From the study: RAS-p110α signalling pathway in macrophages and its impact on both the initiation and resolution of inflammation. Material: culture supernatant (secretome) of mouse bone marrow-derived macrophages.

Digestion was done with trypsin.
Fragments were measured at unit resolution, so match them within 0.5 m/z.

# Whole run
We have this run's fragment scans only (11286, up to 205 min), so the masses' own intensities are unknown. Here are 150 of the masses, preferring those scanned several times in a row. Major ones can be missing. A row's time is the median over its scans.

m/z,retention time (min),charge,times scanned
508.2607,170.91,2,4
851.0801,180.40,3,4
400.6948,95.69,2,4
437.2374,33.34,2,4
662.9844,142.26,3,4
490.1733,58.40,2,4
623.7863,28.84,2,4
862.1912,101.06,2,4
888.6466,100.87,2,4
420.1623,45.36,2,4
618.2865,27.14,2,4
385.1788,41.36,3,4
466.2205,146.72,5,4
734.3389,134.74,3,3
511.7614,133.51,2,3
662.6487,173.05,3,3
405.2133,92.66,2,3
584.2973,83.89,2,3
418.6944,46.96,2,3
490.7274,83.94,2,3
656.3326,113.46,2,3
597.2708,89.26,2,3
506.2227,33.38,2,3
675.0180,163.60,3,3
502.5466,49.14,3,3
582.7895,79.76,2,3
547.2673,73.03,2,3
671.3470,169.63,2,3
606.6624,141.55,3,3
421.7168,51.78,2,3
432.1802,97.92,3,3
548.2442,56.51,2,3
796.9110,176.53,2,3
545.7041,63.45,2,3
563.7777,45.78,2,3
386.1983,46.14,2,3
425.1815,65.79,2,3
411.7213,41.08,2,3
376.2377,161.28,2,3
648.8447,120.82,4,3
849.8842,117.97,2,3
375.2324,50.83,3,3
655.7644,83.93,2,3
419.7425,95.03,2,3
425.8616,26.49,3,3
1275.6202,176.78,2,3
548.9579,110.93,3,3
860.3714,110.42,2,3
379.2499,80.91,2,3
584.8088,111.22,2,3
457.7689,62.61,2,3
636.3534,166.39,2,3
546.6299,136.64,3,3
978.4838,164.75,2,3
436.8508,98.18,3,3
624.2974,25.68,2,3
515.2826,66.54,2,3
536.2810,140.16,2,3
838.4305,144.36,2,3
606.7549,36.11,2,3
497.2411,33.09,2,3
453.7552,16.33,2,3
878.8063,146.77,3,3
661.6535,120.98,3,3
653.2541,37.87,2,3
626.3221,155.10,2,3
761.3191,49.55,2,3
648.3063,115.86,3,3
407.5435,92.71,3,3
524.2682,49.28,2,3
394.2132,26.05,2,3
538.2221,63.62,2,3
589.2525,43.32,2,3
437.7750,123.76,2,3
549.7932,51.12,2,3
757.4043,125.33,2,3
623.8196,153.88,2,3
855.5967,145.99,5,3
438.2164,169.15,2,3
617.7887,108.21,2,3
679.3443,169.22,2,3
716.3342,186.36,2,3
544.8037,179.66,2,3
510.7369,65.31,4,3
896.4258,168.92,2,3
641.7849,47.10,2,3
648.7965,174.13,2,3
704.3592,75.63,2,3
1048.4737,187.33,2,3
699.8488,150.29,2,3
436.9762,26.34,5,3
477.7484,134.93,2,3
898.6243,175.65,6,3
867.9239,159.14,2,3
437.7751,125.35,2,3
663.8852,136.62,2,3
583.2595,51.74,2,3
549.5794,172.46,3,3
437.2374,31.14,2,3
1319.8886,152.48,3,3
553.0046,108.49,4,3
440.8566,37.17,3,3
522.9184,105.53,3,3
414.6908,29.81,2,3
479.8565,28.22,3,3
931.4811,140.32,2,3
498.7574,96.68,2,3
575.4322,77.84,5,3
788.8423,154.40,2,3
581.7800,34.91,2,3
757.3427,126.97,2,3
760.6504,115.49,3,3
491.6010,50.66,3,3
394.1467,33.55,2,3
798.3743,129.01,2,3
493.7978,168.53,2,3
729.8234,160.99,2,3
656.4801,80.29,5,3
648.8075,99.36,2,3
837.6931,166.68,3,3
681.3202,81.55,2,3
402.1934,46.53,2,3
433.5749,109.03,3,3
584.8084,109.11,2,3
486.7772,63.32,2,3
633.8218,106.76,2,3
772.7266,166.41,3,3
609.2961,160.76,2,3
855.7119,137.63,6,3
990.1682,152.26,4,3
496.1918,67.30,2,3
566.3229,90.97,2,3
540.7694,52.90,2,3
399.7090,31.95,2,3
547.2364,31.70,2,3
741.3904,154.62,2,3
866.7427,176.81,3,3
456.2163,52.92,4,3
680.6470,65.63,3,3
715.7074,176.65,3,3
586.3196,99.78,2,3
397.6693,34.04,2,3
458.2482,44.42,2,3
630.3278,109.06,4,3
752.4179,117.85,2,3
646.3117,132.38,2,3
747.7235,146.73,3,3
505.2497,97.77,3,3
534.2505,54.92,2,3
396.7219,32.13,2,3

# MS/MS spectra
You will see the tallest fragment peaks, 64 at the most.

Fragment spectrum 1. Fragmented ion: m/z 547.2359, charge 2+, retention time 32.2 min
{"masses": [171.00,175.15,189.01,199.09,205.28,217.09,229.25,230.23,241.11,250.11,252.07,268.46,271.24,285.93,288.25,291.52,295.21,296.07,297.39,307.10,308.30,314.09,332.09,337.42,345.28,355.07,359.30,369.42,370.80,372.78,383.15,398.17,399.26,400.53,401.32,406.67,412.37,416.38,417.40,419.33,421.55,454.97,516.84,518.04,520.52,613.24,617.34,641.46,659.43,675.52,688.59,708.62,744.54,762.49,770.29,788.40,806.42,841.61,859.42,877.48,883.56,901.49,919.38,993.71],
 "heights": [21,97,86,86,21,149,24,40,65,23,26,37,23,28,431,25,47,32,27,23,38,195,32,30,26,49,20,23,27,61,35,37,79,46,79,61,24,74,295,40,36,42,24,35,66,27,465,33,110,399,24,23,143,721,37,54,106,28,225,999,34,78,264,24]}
Assignment: DTDSEEEIR [0.99]
From: Calmodulin-1 (Calm1, P0DP26) (or a close relative)
Identified fragments: 175.15: y1 +R; 288.25: y2 +I; 417.40: y3 +E; 675.52: y5 +EE; 762.49: y6 +S; 877.48: y7 +D; 217.09: b2 +DT; 332.09: b3 +D; 419.33: b4 +S; 806.42: b7 +EEE; 919.38: b8 +I; 271.24: y2-NH3; 399.26: y3-H2O; 744.54: y6-H2O; 859.42: y7-H2O; 199.09: b2-H2O; 314.09: b3-H2O; 401.32: b4-H2O; 659.43: b6-H2O; 788.40: b7-H2O; 901.49: b8-H2O; 189.01: a2

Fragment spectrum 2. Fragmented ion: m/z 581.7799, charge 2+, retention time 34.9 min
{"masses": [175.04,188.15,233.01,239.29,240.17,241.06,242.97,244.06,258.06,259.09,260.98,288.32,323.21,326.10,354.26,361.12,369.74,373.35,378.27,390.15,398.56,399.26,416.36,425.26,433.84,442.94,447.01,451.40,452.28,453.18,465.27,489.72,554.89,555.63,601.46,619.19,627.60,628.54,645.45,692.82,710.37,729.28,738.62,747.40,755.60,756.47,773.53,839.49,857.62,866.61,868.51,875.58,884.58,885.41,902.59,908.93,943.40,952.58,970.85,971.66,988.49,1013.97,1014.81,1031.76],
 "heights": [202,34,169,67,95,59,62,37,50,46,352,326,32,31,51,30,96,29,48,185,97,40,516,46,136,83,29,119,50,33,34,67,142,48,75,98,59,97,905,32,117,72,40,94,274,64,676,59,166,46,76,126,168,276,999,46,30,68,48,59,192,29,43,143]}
Assignment: MEEQTQQIR [0.99]
From: Apolipoprotein E (Apoe, P08226)
Identified fragments: 175.04: y1 +R; 288.32: y2 +I; 416.36: y3 +Q; 645.45: y5 +TQ; 773.53: y6 +Q; 902.59: y7 +E; 1031.76: y8 +E; 260.98: b2 +ME; 390.15: b3 +E; 619.19: b5 +QT; 747.40: b6 +Q; 875.58: b7 +Q; 988.49: b8 +I; 399.26: y3-NH3; 628.54: y5-NH3; 755.60: y6-H2O; 884.58: y7-H2O; 442.94: y7-H2O²⁺; 601.46: b5-H2O; 729.28: b6-H2O; 857.62: b7-H2O; 233.01: a2

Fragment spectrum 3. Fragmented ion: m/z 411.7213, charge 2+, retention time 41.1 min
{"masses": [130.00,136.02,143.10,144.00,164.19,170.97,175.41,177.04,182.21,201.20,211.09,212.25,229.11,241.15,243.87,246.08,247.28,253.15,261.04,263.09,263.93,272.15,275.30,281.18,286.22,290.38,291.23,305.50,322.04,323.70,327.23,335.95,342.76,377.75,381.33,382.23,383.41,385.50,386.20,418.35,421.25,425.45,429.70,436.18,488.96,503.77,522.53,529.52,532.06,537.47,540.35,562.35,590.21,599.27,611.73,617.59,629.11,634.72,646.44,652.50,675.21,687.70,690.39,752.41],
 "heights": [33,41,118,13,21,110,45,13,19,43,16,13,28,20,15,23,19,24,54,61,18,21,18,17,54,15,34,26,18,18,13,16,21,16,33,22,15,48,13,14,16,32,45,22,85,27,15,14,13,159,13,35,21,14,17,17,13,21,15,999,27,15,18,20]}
Assignment: AVDYINK [0.70]
From: Alpha-2-HS-glycoprotein (AHSG, P12763, Bos taurus), a common contaminant, if the peptide is right
Identified fragments: 537.47: y4; 652.50: y5 +D; 170.97: b2 +AV; 286.22: b3 +D; 562.35: b5 +YI; 143.10: a2; 136.02: imm(Y)

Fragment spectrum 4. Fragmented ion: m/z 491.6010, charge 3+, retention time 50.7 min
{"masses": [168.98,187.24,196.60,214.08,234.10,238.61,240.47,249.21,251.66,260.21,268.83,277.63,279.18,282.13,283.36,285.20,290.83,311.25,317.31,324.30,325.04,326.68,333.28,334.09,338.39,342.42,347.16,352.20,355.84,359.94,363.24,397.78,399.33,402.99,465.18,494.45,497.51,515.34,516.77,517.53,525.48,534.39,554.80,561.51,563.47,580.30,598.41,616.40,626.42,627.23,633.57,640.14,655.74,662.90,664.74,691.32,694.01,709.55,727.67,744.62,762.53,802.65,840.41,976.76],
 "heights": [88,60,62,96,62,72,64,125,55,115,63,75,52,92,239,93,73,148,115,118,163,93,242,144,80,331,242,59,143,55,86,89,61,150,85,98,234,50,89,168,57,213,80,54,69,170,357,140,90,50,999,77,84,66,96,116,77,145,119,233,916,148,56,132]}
Assignment: RKPDTIEVQQMK [0.99]
From: Moesin (Msn, P26041) (or a close relative)
Identified fragments: 534.39: y4; 633.57: y5 +V; 317.31: y5²⁺; 762.53: y6 +E; 976.76: y8 +TI; 285.20: b2 +RK; 497.51: b4 +PD; 249.21: b4²⁺; 260.21: y2-H2O; 616.40: y5-NH3; 525.48: b9-H2O²⁺; 598.41: b5 or b10²⁺

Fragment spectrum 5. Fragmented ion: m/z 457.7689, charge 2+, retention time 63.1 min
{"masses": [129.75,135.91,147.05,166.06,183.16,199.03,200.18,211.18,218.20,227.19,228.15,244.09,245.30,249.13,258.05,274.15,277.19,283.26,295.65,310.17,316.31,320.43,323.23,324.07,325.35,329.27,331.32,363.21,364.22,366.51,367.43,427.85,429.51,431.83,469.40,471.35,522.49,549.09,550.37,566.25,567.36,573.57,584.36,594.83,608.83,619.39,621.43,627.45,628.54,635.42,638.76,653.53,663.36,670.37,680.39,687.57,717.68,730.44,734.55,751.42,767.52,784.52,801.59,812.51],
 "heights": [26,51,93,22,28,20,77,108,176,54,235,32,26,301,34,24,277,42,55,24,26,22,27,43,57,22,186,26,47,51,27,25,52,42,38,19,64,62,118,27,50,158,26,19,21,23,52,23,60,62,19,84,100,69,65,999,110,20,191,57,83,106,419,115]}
Assignment: LNNELLAK [0.99]
From: Alpha-1-antiproteinase (SERPINA1, P34955, Bos taurus), a common contaminant
Identified fragments: 147.05: y1 +K; 218.20: y2 +A; 331.32: y3 +L; 573.57: y5 +EL; 687.57: y6 +N; 801.59: y7 +N; 228.15: b2 +LN; 471.35: b4 +NE; 584.36: b5 +L; 784.52: y7-NH3; 211.18: b2-NH3; 325.35: b3-NH3; 567.36: b5-NH3; 680.39: b6-NH3; 751.42: b7-NH3

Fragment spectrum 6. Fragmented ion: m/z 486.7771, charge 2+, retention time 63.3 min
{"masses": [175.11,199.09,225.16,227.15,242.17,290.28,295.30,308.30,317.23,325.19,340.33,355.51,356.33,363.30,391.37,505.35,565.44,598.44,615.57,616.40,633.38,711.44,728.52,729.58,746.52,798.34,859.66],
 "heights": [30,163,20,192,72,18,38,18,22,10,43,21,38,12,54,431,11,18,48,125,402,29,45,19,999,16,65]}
Assignment: LLLQNTDR [0.99]
From: Inter-alpha-trypsin inhibitor heavy chain H4 (ITIH4, Q3T052, Bos taurus), a common contaminant
Identified fragments: 175.11: y1 +R; 290.28: y2 +D; 391.37: y3 +T; 505.35: y4 +N; 633.38: y5 +Q; 317.23: y5²⁺; 746.52: y6 +L; 859.66: y7 +L; 227.15: b2 +LL; 340.33: b3 +L; 615.57: y5-H2O; 616.40: y5-NH3; 728.52: y6-H2O; 199.09: a2

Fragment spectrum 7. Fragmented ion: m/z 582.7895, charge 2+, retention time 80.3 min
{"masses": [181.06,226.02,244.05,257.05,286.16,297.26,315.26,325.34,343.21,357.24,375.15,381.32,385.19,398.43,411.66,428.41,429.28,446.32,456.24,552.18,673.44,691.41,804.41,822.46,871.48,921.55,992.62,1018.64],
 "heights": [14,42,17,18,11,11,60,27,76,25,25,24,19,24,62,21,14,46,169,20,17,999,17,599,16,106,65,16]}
Assignment: ATAVMPDGQFK [0.99]
From: Peroxiredoxin-1 (Prdx1, P35700)
Identified fragments: 691.41: y6; 822.46: y7 +M; 411.66: y7²⁺; 921.55: y8 +V; 992.62: y9 +A; 343.21: b4; 871.48: b9; 673.44: y6-H2O; 804.41: y7-H2O; 325.34: b4-H2O; 456.24: b5-H2O; 315.26: a4; 446.32: a5

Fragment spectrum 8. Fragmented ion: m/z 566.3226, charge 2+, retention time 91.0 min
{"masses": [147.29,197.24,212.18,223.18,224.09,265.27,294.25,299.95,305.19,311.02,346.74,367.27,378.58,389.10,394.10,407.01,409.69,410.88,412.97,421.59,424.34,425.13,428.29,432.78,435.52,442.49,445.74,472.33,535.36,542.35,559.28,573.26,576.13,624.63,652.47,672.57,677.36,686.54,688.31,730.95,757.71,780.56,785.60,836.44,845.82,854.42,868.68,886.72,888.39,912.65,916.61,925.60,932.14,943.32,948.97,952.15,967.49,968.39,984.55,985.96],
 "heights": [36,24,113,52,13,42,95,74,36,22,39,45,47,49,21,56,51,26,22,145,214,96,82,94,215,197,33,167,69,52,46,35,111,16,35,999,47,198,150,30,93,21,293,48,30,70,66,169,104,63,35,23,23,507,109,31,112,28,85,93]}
Assignment: STGTLLNNAIK [0.99]
From: Alpha-2-macroglobulin (A2M, Q7SIH1, Bos taurus), a common contaminant
Identified fragments: 147.29: y1 +K; 672.57: y6; 785.60: y7 +L; 886.72: y8 +T; 472.33: y9²⁺ +G; 428.29: y4-NH3; 542.35: y5-NH3; 868.68: y8-H2O; 925.60: y9-H2O

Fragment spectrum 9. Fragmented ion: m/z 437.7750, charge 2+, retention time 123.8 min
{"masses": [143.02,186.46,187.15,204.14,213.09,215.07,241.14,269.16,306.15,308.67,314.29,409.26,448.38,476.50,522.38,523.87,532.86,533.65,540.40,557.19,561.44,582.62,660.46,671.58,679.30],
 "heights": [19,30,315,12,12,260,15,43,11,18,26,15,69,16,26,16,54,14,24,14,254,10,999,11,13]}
Assignment: TLVLLMGK [0.99]
From: Profilin-1 (Pfn1, P62962)
Identified fragments: 204.14: y2 +GK; 448.38: y4 +LM; 561.44: y5 +L; 660.46: y6 +V; 215.07: b2 +TL; 314.29: b3 +V; 540.40: b5 +LL; 522.38: b5-H2O; 187.15: a2

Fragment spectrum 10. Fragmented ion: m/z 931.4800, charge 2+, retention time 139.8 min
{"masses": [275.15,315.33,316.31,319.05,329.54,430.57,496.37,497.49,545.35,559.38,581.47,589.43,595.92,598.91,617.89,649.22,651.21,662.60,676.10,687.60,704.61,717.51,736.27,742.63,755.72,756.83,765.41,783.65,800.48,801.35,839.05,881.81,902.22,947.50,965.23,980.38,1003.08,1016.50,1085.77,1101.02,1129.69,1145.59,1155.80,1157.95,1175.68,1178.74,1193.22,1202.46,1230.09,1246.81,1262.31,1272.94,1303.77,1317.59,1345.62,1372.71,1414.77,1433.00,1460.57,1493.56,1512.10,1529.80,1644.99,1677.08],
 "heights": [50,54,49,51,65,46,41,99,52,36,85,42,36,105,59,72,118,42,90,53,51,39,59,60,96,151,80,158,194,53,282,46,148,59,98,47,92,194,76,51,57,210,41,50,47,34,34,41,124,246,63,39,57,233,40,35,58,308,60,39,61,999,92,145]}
Assignment: GKFPDATETDLQELVAK [0.99]
From: Vitamin D-binding protein (GC, Q3MHN5, Bos taurus), a common contaminant
Identified fragments: 559.38: y5; 687.60: y6 +Q; 800.48: y7 +L; 1016.50: y9 +TD; 1145.59: y10 +E; 1246.81: y11 +T; 1317.59: y12 +A; 1433.00: y13 +D; 1529.80: y14 +P; 1677.08: y15 +F; 839.05: y15²⁺; 545.35: b5; 717.51: b7 +AT; 947.50: b9 +ET; 1175.68: b11 +DL; 1303.77: b12 +Q; 1644.99: b15 +ELV; 783.65: y7-NH3; 315.33: b3-H2O; 801.35: y7+i

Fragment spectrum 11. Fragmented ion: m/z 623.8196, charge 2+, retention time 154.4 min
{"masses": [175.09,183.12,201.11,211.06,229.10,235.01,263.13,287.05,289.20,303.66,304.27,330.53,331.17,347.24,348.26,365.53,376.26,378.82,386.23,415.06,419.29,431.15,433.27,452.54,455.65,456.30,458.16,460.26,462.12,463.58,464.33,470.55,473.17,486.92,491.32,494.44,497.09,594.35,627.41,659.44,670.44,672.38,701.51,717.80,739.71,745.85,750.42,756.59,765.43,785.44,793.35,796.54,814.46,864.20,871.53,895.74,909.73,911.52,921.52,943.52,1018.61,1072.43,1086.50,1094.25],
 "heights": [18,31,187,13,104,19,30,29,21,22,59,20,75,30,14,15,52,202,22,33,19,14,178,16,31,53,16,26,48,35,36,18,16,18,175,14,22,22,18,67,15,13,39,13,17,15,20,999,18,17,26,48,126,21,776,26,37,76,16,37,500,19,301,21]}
Assignment: DLFDPIIEER [0.99]
From: Creatine kinase B-type (Ckb, Q04447)
Identified fragments: 304.27: y2 +ER; 433.27: y3 +E; 659.44: y5 +II; 756.59: y6 +P; 378.82: y6²⁺; 871.53: y7 +D; 1018.61: y8 +F; 229.10: b2 +DL; 376.26: b3 +F; 491.32: b4 +D; 701.51: b6 +PI; 814.46: b7 +I; 943.52: b8 +E; 796.54: b7-H2O; 201.11: a2

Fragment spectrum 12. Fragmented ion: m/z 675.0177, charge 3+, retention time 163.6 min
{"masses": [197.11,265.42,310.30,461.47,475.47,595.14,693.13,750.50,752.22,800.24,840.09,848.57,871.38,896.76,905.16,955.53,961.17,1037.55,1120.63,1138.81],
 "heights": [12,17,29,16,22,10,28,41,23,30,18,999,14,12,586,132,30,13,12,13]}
Assignment: ITLPVDFVTADKFDENAK [0.99]
From: Phosphoglycerate kinase 1 (Pgk1, P09411)
Identified fragments: 461.47: y4; 1138.81: y10; 693.13: y12²⁺ +FV; 750.50: y13²⁺ +D; 800.24: y14²⁺ +V; 848.57: y15²⁺ +P; 905.16: y16²⁺ +L; 955.53: y17²⁺ +T; 310.30: b3-H2O

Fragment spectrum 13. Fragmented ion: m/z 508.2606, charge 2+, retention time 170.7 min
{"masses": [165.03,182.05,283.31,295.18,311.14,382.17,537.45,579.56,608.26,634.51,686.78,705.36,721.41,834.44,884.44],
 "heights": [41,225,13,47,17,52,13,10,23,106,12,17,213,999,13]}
Assignment: SPYLYPLY [0.50]
From: Rab GDP dissociation inhibitor beta (Gdi2, Q61598) (or a close relative), if the peptide is right
Identified fragments: 182.05: y1 +Y; 295.18: y2 +L; 721.41: b6; 834.44: b7 +L; 165.03: y1-NH3

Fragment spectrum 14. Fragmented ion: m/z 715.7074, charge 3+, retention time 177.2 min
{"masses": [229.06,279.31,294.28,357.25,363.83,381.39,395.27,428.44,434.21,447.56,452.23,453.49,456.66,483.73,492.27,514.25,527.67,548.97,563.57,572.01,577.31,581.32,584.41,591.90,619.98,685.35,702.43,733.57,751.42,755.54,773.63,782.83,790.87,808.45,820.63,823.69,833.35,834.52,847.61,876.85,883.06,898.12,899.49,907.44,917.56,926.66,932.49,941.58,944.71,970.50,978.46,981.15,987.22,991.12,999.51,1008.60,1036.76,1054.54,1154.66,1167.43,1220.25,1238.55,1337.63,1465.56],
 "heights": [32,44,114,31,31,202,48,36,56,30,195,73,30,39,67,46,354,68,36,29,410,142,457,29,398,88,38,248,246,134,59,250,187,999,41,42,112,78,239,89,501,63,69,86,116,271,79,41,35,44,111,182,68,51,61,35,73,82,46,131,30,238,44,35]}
Assignment: LAPITSDPTEAAAVGAVEASFK [0.99]
From: Pyruvate kinase PKM (Pkm, P52480)
Identified fragments: 294.28: y2 +FK; 381.39: y3 +S; 452.23: y4 +A; 581.32: y5 +E; 751.42: y7 +AV; 808.45: y8 +G; 907.44: y9 +V; 978.46: y10 +A; 932.49: y19²⁺; 981.15: y20²⁺ +P; 395.27: b4; 548.97: b11²⁺; 1167.43: b12 +A; 584.41: b12²⁺; 1238.55: b13 +A; 619.98: b13²⁺; 1337.63: b14 +V; 733.57: b16²⁺ +GA; 782.83: b17²⁺ +V; 847.61: b18²⁺ +E; 883.06: b19²⁺ +A; 926.66: b20²⁺ +S; 434.21: y4-H2O; 917.56: b20-H2O²⁺; 991.12: b21-H2O²⁺

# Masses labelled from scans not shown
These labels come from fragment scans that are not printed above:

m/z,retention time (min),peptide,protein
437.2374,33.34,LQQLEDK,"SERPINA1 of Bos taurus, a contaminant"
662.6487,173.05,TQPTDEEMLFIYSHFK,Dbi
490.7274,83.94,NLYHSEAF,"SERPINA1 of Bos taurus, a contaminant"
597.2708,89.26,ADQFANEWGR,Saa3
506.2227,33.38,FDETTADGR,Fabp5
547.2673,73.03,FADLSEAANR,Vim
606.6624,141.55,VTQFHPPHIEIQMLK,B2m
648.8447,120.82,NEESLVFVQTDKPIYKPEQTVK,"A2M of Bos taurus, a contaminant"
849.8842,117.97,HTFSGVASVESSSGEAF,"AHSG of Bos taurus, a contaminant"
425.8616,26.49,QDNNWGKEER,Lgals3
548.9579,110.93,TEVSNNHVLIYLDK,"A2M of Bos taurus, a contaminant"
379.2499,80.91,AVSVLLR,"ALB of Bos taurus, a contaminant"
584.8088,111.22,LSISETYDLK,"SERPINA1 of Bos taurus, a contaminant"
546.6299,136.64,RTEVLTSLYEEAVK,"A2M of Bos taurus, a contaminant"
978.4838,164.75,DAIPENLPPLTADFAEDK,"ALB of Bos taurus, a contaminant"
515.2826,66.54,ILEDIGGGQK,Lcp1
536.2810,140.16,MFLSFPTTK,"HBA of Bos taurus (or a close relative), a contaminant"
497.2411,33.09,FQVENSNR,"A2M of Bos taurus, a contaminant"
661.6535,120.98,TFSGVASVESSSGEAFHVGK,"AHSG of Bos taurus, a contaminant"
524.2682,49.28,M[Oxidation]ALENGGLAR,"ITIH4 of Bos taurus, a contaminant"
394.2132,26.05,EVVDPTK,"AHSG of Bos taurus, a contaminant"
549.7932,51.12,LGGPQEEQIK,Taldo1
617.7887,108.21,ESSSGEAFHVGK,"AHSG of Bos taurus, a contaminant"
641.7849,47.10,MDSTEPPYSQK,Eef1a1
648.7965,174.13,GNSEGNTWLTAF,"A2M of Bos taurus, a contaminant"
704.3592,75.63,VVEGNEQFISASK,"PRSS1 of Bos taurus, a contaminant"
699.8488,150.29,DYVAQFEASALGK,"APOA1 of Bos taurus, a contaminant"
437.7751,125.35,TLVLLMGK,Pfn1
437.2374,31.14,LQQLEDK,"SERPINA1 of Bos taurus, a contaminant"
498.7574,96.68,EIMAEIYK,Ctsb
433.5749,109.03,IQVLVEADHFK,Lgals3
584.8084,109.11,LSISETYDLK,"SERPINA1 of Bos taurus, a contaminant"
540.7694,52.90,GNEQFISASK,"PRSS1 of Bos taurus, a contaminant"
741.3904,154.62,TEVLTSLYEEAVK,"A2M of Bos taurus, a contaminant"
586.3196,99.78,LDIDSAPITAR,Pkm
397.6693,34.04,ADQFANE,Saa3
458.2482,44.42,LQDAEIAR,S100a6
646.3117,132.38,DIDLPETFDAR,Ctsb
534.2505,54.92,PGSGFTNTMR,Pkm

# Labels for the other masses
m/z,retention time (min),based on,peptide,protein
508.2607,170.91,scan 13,SPYLYPLY (uncertain),"Gdi2 (or a close relative), if the peptide is right"
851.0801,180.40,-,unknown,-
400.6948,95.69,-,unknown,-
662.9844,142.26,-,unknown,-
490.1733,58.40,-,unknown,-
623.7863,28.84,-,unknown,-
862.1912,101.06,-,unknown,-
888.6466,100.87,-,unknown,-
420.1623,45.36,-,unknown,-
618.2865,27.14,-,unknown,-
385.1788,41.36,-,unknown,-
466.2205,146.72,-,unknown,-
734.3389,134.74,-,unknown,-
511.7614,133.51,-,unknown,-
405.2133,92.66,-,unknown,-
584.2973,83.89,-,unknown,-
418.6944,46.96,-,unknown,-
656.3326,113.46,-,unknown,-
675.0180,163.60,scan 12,ITLPVDFVTADKFDENAK,Pgk1
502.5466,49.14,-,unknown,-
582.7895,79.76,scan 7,ATAVMPDGQFK,Prdx1
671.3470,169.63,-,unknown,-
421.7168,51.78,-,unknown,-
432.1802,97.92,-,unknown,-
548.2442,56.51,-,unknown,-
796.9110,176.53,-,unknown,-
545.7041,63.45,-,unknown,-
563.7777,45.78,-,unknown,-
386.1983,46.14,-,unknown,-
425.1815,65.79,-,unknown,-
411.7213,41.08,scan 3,AVDYINK (uncertain),"AHSG of Bos taurus, a contaminant, if the peptide is right"
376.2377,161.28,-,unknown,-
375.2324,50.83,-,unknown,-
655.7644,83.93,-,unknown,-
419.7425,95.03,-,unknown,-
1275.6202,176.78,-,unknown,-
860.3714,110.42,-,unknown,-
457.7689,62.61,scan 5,LNNELLAK,"SERPINA1 of Bos taurus, a contaminant"
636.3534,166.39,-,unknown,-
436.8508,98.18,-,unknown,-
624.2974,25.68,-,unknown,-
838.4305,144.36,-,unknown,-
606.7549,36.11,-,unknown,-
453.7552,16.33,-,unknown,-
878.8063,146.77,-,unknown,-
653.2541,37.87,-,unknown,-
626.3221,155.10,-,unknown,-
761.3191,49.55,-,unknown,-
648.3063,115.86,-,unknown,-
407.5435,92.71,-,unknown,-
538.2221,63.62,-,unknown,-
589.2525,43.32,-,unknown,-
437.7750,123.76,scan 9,TLVLLMGK,Pfn1
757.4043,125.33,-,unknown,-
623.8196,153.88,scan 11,DLFDPIIEER,Ckb
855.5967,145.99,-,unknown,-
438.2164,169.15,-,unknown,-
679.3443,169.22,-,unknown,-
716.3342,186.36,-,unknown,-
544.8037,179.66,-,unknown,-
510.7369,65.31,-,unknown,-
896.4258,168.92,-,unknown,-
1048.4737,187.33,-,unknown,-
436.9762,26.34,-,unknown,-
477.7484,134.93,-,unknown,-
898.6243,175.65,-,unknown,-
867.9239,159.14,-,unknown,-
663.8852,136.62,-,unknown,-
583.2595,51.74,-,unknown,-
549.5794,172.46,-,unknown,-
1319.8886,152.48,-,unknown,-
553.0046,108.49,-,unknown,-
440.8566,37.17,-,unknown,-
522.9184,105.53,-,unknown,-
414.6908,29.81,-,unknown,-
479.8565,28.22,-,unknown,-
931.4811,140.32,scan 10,GKFPDATETDLQELVAK,"GC of Bos taurus, a contaminant"
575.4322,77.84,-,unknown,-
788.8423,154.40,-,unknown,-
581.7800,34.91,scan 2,MEEQTQQIR,Apoe
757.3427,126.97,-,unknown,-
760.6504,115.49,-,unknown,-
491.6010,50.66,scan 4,RKPDTIEVQQMK,Msn (or a close relative)
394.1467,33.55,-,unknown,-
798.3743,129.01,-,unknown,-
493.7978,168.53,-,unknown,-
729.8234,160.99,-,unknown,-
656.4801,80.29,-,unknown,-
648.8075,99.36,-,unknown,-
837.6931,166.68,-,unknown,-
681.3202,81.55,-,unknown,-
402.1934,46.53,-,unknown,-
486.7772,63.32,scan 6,LLLQNTDR,"ITIH4 of Bos taurus, a contaminant"
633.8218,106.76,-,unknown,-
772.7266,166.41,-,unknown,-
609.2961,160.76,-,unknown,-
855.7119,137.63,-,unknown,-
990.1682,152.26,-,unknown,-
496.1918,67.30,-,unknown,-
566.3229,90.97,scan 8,STGTLLNNAIK,"A2M of Bos taurus, a contaminant"
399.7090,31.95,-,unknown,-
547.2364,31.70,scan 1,DTDSEEEIR,Calm1 (or a close relative)
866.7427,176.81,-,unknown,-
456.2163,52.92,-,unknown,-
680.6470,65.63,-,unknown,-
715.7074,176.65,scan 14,LAPITSDPTEAAAVGAVEASFK,Pkm
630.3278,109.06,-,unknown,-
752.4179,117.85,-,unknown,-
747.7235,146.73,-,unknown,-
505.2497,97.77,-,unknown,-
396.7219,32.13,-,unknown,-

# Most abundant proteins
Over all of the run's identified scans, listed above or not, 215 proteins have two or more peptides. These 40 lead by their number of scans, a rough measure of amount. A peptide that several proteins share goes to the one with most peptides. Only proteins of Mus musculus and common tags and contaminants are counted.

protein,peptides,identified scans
"Serine protease 1 (PRSS1, P00760, Bos taurus), a common contaminant",39,349
"Alpha-2-HS-glycoprotein (AHSG, P12763, Bos taurus), a common contaminant",41,344
"Albumin (ALB, P02769, Bos taurus), a common contaminant",38,179
"Alpha-1-antiproteinase (SERPINA1, P34955, Bos taurus), a common contaminant",29,148
"Alpha-2-macroglobulin (A2M, Q7SIH1, Bos taurus), a common contaminant",58,137
"Actin, cytoplasmic 2 (Actg1, P63260) (or a close relative)",26,93
"Vimentin (Vim, P20152)",31,87
"Apolipoprotein A-I (APOA1, P15497, Bos taurus), a common contaminant",27,77
"Complement C3 (C3, Q2UVX4, Bos taurus), a common contaminant",32,54
"Pyruvate kinase PKM (Pkm, P52480)",20,44
"Inter-alpha-trypsin inhibitor heavy chain H4 (ITIH4, Q3T052, Bos taurus), a common contaminant",23,39
"Hemoglobin fetal subunit beta (P02081, Bos taurus), a common contaminant",19,39
"Plastin-2 (Lcp1, Q61233)",17,39
"Cathepsin B (Ctsb, P10605)",17,39
"Heat shock cognate 71 kDa protein (Hspa8, P63017)",20,36
"Enolase 1 (ENO1, P00924, Saccharomyces cerevisiae), a common contaminant",15,36
"Hemoglobin subunit alpha (HBA, P01966, Bos taurus), a common contaminant",15,36
"Peroxiredoxin-1 (Prdx1, P35700)",10,32
"Complement factor B (Cfb, P04186)",14,31
"Vitamin D-binding protein (GC, Q3MHN5, Bos taurus), a common contaminant",9,31
"Platelet-activating factor acetylhydrolase (Pla2g7, Q60963)",17,30
"Profilin-1 (Pfn1, P62962)",7,30
"Fructose-bisphosphate aldolase A (Aldoa, P05064)",14,27
"Beta-2-microglobulin (B2m, P01887)",5,26
"Lipoprotein lipase (Lpl, P11152)",15,25
"Prosaposin (Psap, Q61207)",8,23
"Moesin (Msn, P26041)",14,22
"Alpha-enolase (Eno1, P17182)",12,22
"Serum amyloid A-3 protein (Saa3, P04918)",11,22
"Galectin-3 (Lgals3, P16110)",10,22
"Gelsolin (Gsn, P13020)",12,20
"Apolipoprotein E (Apoe, P08226)",11,20
"Inter-alpha-trypsin inhibitor heavy chain H2 (Itih2, Q61703)",11,20
"Cathepsin D (Ctsd, P18242)",9,19
"Elongation factor 1-alpha 1 (Eef1a1, P10126)",7,18
"14-3-3 protein zeta/delta (Ywhaz, P63101)",10,17
"Filamin-A (Flna, Q8BTM8)",15,16
"Rab GDP dissociation inhibitor beta (Gdi2, Q61598)",13,16
"Nucleobindin-1 (Nucb1, Q02819)",11,16
"Complement C3 (C3, P01027)",13,15